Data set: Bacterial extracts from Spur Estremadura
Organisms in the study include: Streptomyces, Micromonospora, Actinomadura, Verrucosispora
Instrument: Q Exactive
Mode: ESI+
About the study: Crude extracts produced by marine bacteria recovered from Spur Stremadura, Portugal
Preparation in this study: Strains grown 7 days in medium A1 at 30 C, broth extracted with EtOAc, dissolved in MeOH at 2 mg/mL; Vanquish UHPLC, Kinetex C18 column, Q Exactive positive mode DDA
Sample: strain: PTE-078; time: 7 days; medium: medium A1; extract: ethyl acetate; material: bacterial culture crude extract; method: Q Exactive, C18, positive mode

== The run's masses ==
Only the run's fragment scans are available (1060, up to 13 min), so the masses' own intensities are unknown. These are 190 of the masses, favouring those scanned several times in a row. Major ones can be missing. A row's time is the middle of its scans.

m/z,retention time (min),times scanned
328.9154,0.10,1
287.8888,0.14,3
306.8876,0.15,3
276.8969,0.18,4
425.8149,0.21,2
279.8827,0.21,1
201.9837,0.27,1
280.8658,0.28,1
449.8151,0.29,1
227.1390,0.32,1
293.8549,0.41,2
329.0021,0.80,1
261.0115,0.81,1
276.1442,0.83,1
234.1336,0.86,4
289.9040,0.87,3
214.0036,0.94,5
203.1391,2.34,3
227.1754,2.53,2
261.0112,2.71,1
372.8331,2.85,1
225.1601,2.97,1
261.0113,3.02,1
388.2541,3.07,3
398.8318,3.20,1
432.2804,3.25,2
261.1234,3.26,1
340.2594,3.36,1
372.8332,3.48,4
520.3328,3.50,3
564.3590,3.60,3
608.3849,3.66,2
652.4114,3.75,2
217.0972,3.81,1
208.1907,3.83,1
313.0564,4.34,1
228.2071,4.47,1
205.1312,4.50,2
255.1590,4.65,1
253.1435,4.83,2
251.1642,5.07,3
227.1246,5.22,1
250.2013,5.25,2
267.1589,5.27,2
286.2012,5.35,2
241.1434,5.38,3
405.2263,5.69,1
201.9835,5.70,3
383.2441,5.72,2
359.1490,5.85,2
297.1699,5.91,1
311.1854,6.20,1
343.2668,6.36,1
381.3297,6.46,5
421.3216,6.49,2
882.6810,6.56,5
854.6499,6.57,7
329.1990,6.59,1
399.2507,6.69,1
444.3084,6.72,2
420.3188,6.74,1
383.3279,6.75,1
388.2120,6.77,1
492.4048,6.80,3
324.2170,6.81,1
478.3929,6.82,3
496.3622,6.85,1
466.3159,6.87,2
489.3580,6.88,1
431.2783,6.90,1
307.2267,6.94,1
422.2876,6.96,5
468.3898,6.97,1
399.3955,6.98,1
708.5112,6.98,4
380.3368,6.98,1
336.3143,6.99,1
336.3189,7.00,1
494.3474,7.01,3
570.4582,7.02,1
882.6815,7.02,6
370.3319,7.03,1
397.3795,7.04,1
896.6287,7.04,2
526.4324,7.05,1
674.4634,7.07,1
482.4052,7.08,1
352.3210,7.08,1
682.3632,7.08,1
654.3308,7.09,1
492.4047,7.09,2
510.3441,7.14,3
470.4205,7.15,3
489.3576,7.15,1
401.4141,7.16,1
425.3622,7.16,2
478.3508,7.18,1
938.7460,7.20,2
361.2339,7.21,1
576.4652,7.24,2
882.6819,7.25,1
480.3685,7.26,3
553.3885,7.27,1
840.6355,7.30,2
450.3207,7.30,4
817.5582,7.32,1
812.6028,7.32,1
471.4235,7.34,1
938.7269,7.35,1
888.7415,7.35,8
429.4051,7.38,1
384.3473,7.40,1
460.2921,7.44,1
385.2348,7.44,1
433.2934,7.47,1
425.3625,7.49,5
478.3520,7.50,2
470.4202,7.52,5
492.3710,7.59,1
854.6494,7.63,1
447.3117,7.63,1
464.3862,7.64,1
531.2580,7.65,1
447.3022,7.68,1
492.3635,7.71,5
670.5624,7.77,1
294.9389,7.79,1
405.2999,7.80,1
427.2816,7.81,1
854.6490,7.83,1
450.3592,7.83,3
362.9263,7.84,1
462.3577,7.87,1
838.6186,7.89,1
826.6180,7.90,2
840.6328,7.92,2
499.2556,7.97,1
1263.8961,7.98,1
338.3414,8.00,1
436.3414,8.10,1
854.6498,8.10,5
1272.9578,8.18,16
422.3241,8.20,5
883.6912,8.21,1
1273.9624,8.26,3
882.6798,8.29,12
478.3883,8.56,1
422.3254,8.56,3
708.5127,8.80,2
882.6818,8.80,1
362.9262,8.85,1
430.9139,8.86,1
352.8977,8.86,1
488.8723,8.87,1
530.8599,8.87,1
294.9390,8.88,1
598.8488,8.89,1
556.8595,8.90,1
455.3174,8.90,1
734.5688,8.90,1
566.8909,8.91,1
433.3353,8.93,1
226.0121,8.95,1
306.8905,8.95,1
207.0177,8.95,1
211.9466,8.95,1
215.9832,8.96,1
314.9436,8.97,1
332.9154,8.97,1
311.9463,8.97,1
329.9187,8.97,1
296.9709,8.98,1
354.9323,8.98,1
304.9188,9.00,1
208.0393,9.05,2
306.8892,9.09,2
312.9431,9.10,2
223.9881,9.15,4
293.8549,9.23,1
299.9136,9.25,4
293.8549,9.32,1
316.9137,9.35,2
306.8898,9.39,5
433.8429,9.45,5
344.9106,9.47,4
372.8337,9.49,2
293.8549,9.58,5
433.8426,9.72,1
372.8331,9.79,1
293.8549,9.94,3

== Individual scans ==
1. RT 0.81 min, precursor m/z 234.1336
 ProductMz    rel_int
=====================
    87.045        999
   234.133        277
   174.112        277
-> Neutral losses: C2H4O2 to 174.112. [M+H]+ of C10H19NO5; best candidate, uncertain: 2-[2-acetyloxyethyl(2-hydroxyethyl)amino]ethyl acetate, CC(=O)OCCN(CCO)CCOC(C)=O. Class: Carboxylic acids and derivatives.
Possible structures for C10H19NO5 [M+H]+ (probability):
- 2-[2-acetyloxyethyl(2-hydroxyethyl)amino]ethyl acetate, CC(=O)OCCN(CCO)CCOC(C)=O (0.64)
- something else (0.36)

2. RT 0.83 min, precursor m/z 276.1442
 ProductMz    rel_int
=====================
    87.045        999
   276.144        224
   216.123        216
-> Neutral losses: C2H4O2 to 216.123. Peaks explained: 216.123 C10H18NO4+, 87.045 C4H7O2+. [M+H]+ of C12H21NO6, probably 2-[bis(2-acetyloxyethyl)amino]ethyl acetate, CC(=O)OCCN(CCOC(C)=O)CCOC(C)=O. Class: Carboxylic acids and derivatives.
Possible structures for C12H21NO6 [M+H]+ (probability):
- 2-[bis(2-acetyloxyethyl)amino]ethyl acetate, CC(=O)OCCN(CCOC(C)=O)CCOC(C)=O (0.76)
- something else (0.24)

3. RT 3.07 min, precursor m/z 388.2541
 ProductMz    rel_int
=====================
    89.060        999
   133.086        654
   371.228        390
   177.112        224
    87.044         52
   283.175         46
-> Fragments: 371.228 C16H35O9+, 177.112 C8H17O4+, 133.086 C6H13O3+, 89.060 C4H9O2+. Best structure, with high confidence: Octaethylene glycol, OCCOCCOCCOCCOCCOCCOCCOCCO (C16H34O9, [M+NH4]+). Class: Organooxygen compounds.
Possible structures for C16H34O9 [M+NH4]+ (probability):
- Octaethylene glycol, OCCOCCOCCOCCOCCOCCOCCOCCO (0.92)
- something else (0.08)

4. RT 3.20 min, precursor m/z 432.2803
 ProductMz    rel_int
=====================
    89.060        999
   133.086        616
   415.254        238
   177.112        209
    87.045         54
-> Neutral losses: NH3 to 415.254. Fragment formulas: 415.254 C18H39O10+, 133.086 C6H13O3+, 89.060 C4H9O2+. [M+NH4]+ of C18H38O10, probably Nonaethylene glycol, OCCOCCOCCOCCOCCOCCOCCOCCOCCO. Class: Organooxygen compounds.
Possible structures for C18H38O10 [M+NH4]+ (probability):
- Nonaethylene glycol, OCCOCCOCCOCCOCCOCCOCCOCCOCCO (0.88)
- something else (0.12)

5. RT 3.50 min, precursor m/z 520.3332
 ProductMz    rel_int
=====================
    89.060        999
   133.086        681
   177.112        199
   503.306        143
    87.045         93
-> [M+NH4]+ of undecaethylene glycol (C22H46O12); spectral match. OCCOCCOCCOCCOCCOCCOCCOCCOCCOCCOCCO. Class: Organic oxygen compounds > Organooxygen compounds.

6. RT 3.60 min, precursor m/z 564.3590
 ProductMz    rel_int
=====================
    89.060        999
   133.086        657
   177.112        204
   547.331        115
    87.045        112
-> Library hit: dodecaethylene glycol; C24H50O13; [M+NH4]+; OCCOCCOCCOCCOCCOCCOCCOCCOCCOCCOCCOCCO. Regioisomers cannot be ruled out by MS2.

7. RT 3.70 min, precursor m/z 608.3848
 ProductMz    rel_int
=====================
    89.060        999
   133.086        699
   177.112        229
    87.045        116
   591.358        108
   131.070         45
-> [M+NH4]+ of C26H54O14. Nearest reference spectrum HO-PEG13-OH, OCCOCCOCCOCCOCCOCCOCCOCCOCCOCCOCCOCCOCCO; the fit is partial, so an isomer is as likely.

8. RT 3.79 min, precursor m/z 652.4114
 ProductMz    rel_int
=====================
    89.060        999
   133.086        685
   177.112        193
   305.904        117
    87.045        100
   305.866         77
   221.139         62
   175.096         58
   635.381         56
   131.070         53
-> Formula C28H58O15, ion [M+NH4]+. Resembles HO-PEG14-OH (OCCOCCOCCOCCOCCOCCOCCOCCOCCOCCOCCOCCOCCOCCO) but not peak for peak; possibly an isomer.

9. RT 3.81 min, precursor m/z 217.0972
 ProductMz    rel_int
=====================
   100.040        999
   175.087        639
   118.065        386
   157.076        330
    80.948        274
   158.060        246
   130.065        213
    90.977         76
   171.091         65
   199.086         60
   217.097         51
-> Neutral losses: C2H2O to 175.087, C2H4O2 to 157.076. [M+H]+ of C12H12N2O2; best candidate, uncertain: N-Acetyl-beta-oxotryptamine, CC(=O)NCC(=O)c1c[nH]c2ccccc12.
Possible structures for C12H12N2O2 [M+H]+ (probability):
- N-Acetyl-beta-oxotryptamine, CC(=O)NCC(=O)c1c[nH]c2ccccc12 (0.69)
- N-[(1S)-1-(1H-indol-3-yl)-2-oxoethyl]acetamide, CC(=O)NC(C=O)c1c[nH]c2ccccc12 (0.04)
- something else (0.27)

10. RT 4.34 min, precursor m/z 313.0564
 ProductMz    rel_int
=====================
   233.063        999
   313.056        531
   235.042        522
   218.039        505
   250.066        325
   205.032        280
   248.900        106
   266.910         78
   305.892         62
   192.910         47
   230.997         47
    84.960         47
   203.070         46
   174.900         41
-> Assigned ions: 235.042 C12H11O3S+, 233.063 C13H13O2S+, 205.032 C11H9O2S+. Tentatively COC(=O)c1cc2ccc(C(C)(C)S(C)(=O)=O)cc2s1 or a related isomer (C14H16O4S2, [M+H]+).

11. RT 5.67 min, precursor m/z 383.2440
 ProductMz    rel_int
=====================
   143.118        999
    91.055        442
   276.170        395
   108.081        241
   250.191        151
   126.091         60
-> Fragments: 276.170 C15H22N3O2+, 143.118 C7H15N2O+, 108.081 C7H10N+, 91.055 C7H7+. [M+H]+ of C22H30N4O2, probably 1-benzyl-3-[6-(benzylcarbamoylamino)hexyl]urea, O=C(NCCCCCCNC(=O)NCc1ccccc1)NCc1ccccc1.
Possible structures for C22H30N4O2 [M+H]+ (probability):
- 1-benzyl-3-[6-(benzylcarbamoylamino)hexyl]urea, O=C(NCCCCCCNC(=O)NCc1ccccc1)NCc1ccccc1 (0.74)
- something else (0.26)

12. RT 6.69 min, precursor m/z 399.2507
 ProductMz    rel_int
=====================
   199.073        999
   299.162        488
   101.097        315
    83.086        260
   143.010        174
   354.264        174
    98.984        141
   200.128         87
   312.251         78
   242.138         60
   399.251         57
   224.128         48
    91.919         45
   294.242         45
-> Best structure, with high confidence: Tri(butoxyethyl)phosphate, CCCCOCCOP(=O)(OCCOCCCC)OCCOCCCC (C18H39O7P, [M+H]+). Class: Organic phosphoric acids and derivatives.
Possible structures for C18H39O7P [M+H]+ (probability):
- Tri(butoxyethyl)phosphate, CCCCOCCOP(=O)(OCCOCCCC)OCCOCCCC (0.92)
- something else (0.08)

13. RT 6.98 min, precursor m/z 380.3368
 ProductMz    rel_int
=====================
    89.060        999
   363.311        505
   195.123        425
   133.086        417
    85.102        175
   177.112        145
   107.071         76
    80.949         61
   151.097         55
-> Neutral losses: NH3 to 363.311. Likely 3,6,9,12-Tetraoxatetracosan-1-ol, CCCCCCCCCCCCOCCOCCOCCOCCO or a close isomer (C20H42O5, [M+NH4]+).

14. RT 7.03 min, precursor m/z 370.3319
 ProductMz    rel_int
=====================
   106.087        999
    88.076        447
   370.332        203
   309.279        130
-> Peaks explained: 106.087 C4H12NO2+, 88.076 C4H10NO+. Probably FA 18:1 amide of diethanolamine, C22H43NO3, as [M+H]+.

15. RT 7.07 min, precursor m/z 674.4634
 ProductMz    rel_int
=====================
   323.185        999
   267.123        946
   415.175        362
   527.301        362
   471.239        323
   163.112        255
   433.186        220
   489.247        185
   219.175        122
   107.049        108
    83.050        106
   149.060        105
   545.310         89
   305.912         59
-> [M+NH4]+ of C39H60O8, probably CC(C)(C)c1cc(CCC(=O)OCC(CO)(CO)COC(=O)CCc2cc(C(C)(C)C)c(O)c(C(C)(C)C)c2)cc(C(C)(C)C)c1O. Class: Benzene and substituted derivatives.
Possible structures for C39H60O8 [M+NH4]+ (probability):
- CC(C)(C)c1cc(CCC(=O)OCC(CO)(CO)COC(=O)CCc2cc(C(C)(C)C)c(O)c(C(C)(C)C)c2)cc(C(C)(C)C)c1O (0.77)
- something else (0.23)

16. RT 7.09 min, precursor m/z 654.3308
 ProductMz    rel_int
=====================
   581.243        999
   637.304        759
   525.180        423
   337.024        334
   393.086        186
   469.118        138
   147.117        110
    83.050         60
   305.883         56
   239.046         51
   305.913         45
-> Neutral losses: NH3 to 637.304. Assigned product ions: 637.304 C33H51O8P2+, 581.243 C29H43O8P2+, 525.180 C25H35O8P2+, 469.118 C21H27O8P2+, 393.086 C15H23O8P2+, 337.024 C11H15O8P2+. [M+NH4]+ of C33H50O8P2; best candidate, uncertain: CC(C)(C)c1ccc(OP2(=O)OCC3(CO2)COP(=O)(Oc2ccc(C(C)(C)C)cc2C(C)(C)C)OC3)c(C(C)(C)C)c1. Class: Organic phosphoric acids and derivatives.
Possible structures for C33H50O8P2 [M+NH4]+ (probability):
- CC(C)(C)c1ccc(OP2(=O)OCC3(CO2)COP(=O)(Oc2ccc(C(C)(C)C)cc2C(C)(C)C)OC3)c(C(C)(C)C)c1 (0.66)
- something else (0.34)

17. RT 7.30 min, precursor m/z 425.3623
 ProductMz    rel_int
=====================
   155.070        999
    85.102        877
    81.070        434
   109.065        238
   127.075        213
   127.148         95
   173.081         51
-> Fragments: 155.070 C8H11O3+, 127.148 C9H19+, 127.075 C7H11O2+, 109.065 C7H9O+, 85.102 C6H13+, 81.070 C6H9+. [M+H]+ of C26H48O4, probably DINCH, CC(C)CCCCCCOC(=O)C1CCCCC1C(=O)OCCCCCCC(C)C. Class: Fatty Acyls.
Possible structures for C26H48O4 [M+H]+ (probability):
- DINCH, CC(C)CCCCCCOC(=O)C1CCCCC1C(=O)OCCCCCCC(C)C (0.82)
- dinonyl cyclohexane-1,2-dicarboxylate, CCCCCCCCCOC(=O)C1CCCCC1C(=O)OCCCCCCCCC (0.04)
- something else (0.14)

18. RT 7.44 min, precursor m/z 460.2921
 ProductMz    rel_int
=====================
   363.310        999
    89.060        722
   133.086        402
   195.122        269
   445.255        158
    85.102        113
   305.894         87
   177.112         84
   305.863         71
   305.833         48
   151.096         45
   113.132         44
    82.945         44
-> Assigned ions: 363.310 C20H43O5+, 133.086 C6H13O3+, 89.060 C4H9O2+. Likely CCCCCCCCCCCCOCCOCCOCCOCCOS(=O)(=O)O or a close isomer (C20H42O8S, [M+NH4]+). Class: Organic sulfuric acids and derivatives.

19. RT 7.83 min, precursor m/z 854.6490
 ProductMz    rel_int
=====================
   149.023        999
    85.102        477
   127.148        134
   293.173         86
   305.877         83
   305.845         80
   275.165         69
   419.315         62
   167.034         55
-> Tentatively Diisononyl phthalate, CC(C)CCCCCCOC(=O)c1ccccc1C(=O)OCCCCCCC(C)C or a related isomer (C26H42O4, [2M+NH4]+). Class: Benzene and substituted derivatives. This ion alone may not settle the call.

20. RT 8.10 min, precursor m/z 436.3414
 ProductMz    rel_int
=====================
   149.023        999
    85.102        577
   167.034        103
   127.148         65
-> Likely Diisononyl phthalate, CC(C)CCCCCCOC(=O)c1ccccc1C(=O)OCCCCCCC(C)C or a close isomer (C26H42O4, [M+NH4]+).

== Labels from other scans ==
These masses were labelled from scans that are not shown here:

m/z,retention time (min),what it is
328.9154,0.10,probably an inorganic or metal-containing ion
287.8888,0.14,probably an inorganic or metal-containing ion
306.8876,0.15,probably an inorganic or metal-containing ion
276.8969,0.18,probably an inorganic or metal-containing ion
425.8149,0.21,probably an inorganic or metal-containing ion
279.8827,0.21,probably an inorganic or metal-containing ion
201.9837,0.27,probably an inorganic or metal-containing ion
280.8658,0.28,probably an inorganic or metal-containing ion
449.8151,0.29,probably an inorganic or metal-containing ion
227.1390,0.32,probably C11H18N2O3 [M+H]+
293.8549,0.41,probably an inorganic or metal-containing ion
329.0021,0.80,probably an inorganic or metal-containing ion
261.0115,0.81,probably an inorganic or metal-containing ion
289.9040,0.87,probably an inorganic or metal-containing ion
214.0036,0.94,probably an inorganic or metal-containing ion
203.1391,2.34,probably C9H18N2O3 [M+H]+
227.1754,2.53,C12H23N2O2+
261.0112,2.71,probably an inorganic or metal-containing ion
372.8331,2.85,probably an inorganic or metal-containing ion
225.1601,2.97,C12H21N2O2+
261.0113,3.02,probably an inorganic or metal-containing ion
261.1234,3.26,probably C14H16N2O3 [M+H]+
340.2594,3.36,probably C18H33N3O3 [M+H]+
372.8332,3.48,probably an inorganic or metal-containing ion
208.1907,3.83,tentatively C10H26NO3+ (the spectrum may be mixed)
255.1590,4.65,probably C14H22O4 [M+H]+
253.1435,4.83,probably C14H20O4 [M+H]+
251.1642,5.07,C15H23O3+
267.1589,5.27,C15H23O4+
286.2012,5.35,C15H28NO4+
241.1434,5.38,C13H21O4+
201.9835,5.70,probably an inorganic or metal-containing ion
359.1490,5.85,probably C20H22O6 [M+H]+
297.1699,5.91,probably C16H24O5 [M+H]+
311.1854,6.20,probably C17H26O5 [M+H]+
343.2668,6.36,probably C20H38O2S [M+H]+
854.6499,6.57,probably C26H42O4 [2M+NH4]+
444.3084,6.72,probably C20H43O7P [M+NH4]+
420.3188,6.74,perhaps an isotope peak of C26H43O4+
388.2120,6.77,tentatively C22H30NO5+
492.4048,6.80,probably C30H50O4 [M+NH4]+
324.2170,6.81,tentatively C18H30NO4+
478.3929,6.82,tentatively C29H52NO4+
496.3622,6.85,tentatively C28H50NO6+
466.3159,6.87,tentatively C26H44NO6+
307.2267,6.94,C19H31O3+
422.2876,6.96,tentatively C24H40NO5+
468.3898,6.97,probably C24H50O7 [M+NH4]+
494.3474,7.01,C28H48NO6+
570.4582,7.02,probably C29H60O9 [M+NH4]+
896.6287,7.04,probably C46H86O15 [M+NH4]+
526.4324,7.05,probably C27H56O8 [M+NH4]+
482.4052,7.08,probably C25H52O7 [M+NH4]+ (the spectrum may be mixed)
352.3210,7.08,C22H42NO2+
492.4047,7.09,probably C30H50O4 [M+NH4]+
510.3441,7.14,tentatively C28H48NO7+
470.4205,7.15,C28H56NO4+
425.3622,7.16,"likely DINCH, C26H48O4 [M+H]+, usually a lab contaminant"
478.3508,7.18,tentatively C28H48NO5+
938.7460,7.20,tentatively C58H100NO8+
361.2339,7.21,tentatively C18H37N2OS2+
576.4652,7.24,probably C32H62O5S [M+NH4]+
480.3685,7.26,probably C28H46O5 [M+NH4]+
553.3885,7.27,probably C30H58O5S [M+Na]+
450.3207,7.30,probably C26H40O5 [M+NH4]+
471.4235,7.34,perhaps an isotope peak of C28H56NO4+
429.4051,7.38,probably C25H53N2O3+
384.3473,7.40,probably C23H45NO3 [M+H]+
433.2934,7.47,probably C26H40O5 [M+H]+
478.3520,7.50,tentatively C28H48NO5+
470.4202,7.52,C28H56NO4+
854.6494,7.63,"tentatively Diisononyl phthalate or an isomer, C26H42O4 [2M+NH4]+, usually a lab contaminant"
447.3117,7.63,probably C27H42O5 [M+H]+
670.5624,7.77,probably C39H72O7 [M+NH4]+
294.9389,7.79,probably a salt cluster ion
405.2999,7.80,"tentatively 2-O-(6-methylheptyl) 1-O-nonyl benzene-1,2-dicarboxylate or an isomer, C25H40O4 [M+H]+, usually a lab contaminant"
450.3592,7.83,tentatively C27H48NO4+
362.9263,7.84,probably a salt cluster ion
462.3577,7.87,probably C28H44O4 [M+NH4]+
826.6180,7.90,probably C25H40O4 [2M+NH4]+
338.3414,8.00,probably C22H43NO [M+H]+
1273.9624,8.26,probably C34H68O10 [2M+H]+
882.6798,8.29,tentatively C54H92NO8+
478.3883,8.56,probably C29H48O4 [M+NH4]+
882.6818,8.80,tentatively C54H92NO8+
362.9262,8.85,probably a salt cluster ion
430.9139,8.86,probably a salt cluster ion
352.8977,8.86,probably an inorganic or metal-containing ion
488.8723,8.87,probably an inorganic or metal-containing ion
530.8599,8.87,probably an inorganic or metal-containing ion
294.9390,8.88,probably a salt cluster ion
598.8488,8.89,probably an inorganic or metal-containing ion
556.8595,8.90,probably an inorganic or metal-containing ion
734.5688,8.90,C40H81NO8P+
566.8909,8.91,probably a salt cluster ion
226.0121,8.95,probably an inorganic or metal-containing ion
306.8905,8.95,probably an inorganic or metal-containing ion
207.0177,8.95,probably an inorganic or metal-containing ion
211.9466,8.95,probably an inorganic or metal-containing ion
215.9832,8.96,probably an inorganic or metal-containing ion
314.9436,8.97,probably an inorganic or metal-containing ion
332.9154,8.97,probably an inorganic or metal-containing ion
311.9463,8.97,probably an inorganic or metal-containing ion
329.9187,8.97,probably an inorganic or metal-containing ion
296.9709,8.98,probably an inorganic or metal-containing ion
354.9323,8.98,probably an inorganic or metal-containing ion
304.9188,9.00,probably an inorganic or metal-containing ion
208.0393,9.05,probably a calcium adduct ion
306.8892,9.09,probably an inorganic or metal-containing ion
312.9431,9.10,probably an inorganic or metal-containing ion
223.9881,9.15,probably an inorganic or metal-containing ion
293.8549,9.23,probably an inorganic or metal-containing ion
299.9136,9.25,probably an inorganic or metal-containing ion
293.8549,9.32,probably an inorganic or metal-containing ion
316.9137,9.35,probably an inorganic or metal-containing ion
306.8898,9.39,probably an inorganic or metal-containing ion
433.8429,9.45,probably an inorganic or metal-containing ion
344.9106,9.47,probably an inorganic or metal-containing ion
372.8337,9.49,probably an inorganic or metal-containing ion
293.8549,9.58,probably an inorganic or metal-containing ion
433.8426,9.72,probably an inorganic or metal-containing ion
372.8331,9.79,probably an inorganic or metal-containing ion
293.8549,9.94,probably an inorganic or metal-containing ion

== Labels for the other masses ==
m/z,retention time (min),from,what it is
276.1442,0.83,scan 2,"likely 2-[bis(2-acetyloxyethyl)amino]ethyl acetate, C12H21NO6 [M+H]+, usually a lab contaminant"
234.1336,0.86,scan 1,"tentatively 2-[2-acetyloxyethyl(2-hydroxyethyl)amino]ethyl acetate, C10H19NO5 [M+H]+"
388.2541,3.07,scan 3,"Octaethylene glycol, C16H34O9 [M+NH4]+, usually a lab contaminant"
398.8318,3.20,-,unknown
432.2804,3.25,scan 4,"likely Nonaethylene glycol, C18H38O10 [M+NH4]+, usually a lab contaminant"
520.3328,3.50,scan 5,"putatively undecaethylene glycol, C22H46O12 [M+NH4]+, usually a lab contaminant"
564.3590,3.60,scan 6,"putatively dodecaethylene glycol, C24H50O13 [M+NH4]+, usually a lab contaminant"
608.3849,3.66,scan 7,"tentatively HO-PEG13-OH or an isomer, C26H54O14 [M+NH4]+, usually a lab contaminant"
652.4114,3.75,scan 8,"tentatively HO-PEG14-OH or an isomer, C28H58O15 [M+NH4]+, usually a lab contaminant"
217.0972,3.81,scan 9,"tentatively N-Acetyl-beta-oxotryptamine, C12H12N2O2 [M+H]+"
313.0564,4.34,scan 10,"tentatively COC(=O)c1cc2ccc(C(C)(C)S(C)(=O)=O)cc2s1 or an isomer, C14H16O4S2 [M+H]+"
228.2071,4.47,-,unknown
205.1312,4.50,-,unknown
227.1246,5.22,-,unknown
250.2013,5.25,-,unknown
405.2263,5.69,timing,"probably [M+Na]+ of the molecule that gives 383.2441 (C22H30N4O2), usually a lab contaminant"
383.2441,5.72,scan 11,"likely 1-benzyl-3-[6-(benzylcarbamoylamino)hexyl]urea, C22H30N4O2 [M+H]+, usually a lab contaminant"
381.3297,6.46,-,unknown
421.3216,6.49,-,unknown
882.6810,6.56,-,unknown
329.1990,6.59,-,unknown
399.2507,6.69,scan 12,"Tri(butoxyethyl)phosphate, C18H39O7P [M+H]+, usually a lab contaminant"
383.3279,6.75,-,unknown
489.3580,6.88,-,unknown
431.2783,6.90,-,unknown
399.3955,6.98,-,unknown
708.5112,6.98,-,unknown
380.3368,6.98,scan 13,"likely 3,6,9,12-Tetraoxatetracosan-1-ol or an isomer, C20H42O5 [M+NH4]+, usually a lab contaminant"
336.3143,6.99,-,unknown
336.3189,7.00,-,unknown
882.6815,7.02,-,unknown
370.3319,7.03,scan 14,"likely FA 18:1 amide of diethanolamine, C22H43NO3 [M+H]+, usually a lab contaminant"
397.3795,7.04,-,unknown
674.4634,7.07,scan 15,"likely CC(C)(C)c1cc(CCC(=O)OCC(CO)(CO)COC(=O)CCc2cc(C(C)(C)C)c(O)c(C(C)(C)C)c2)cc(C(C)(C)C)c1O, C39H60O8 [M+NH4]+, usually a lab contaminant"
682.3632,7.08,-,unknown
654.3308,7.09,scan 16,"tentatively CC(C)(C)c1ccc(OP2(=O)OCC3(CO2)COP(=O)(Oc2ccc(C(C)(C)C)cc2C(C)(C)C)OC3)c(C(C)(C)C)c1, C33H50O8P2 [M+NH4]+, usually a lab contaminant"
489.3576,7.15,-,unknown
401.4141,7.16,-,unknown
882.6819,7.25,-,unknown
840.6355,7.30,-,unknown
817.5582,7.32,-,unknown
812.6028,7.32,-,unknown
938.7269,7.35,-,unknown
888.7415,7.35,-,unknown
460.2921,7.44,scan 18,"likely CCCCCCCCCCCCOCCOCCOCCOCCOS(=O)(=O)O or an isomer, C20H42O8S [M+NH4]+, usually a lab contaminant"
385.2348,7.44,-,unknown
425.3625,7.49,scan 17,"likely DINCH, C26H48O4 [M+H]+, usually a lab contaminant"
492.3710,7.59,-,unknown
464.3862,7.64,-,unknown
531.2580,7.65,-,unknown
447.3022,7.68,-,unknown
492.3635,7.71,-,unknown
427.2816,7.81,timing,"probably [M+Na]+ of the molecule that gives 405.2999 (C25H40O4), usually a lab contaminant"
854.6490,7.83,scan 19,"tentatively Diisononyl phthalate or an isomer, C26H42O4 [2M+NH4]+, usually a lab contaminant"
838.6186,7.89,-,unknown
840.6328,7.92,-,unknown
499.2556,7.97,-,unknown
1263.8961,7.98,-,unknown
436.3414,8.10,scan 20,"likely Diisononyl phthalate or an isomer, C26H42O4 [M+NH4]+, usually a lab contaminant"
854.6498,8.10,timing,"probably [2M+NH4]+ of the molecule that gives 436.3414 (likely Diisononyl phthalate or an isomer), usually a lab contaminant"
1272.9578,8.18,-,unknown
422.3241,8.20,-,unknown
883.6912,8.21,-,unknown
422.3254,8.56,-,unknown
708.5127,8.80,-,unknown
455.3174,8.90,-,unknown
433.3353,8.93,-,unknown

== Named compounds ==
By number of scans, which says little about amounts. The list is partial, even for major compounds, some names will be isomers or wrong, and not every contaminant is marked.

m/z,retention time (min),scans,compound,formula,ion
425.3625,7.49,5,"likely DINCH, usually a lab contaminant",C26H48O4,[M+H]+
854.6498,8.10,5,"likely Diisononyl phthalate or an isomer, usually a lab contaminant",C26H42O4,probably [2M+NH4]+
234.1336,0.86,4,tentatively 2-[2-acetyloxyethyl(2-hydroxyethyl)amino]ethyl acetate,C10H19NO5,[M+H]+
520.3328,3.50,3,"putatively undecaethylene glycol, usually a lab contaminant",C22H46O12,[M+NH4]+
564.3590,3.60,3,"putatively dodecaethylene glycol, usually a lab contaminant",C24H50O13,[M+NH4]+
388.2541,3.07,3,"Octaethylene glycol, usually a lab contaminant",C16H34O9,[M+NH4]+
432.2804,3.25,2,"likely Nonaethylene glycol, usually a lab contaminant",C18H38O10,[M+NH4]+
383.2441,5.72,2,"likely 1-benzyl-3-[6-(benzylcarbamoylamino)hexyl]urea, usually a lab contaminant",C22H30N4O2,[M+H]+
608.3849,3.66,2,"tentatively HO-PEG13-OH or an isomer, usually a lab contaminant",C26H54O14,[M+NH4]+
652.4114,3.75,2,"tentatively HO-PEG14-OH or an isomer, usually a lab contaminant",C28H58O15,[M+NH4]+
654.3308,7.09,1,"tentatively CC(C)(C)c1ccc(OP2(=O)OCC3(CO2)COP(=O)(Oc2ccc(C(C)(C)C)cc2C(C)(C)C)OC3)c(C(C)(C)C)c1, usually a lab contaminant",C33H50O8P2,[M+NH4]+
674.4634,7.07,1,"likely CC(C)(C)c1cc(CCC(=O)OCC(CO)(CO)COC(=O)CCc2cc(C(C)(C)C)c(O)c(C(C)(C)C)c2)cc(C(C)(C)C)c1O, usually a lab contaminant",C39H60O8,[M+NH4]+
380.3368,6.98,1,"likely 3,6,9,12-Tetraoxatetracosan-1-ol or an isomer, usually a lab contaminant",C20H42O5,[M+NH4]+
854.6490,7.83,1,"tentatively Diisononyl phthalate or an isomer, usually a lab contaminant",C26H42O4,[2M+NH4]+
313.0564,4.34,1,tentatively COC(=O)c1cc2ccc(C(C)(C)S(C)(=O)=O)cc2s1 or an isomer,C14H16O4S2,[M+H]+
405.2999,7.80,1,"tentatively 2-O-(6-methylheptyl) 1-O-nonyl benzene-1,2-dicarboxylate or an isomer, usually a lab contaminant",C25H40O4,[M+H]+
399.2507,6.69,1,"Tri(butoxyethyl)phosphate, usually a lab contaminant",C18H39O7P,[M+H]+
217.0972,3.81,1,tentatively N-Acetyl-beta-oxotryptamine,C12H12N2O2,[M+H]+
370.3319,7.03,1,"likely FA 18:1 amide of diethanolamine, usually a lab contaminant",C22H43NO3,[M+H]+
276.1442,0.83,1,"likely 2-[bis(2-acetyloxyethyl)amino]ethyl acetate, usually a lab contaminant",C12H21NO6,[M+H]+
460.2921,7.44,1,"likely CCCCCCCCCCCCOCCOCCOCCOCCOS(=O)(=O)O or an isomer, usually a lab contaminant",C20H42O8S,[M+NH4]+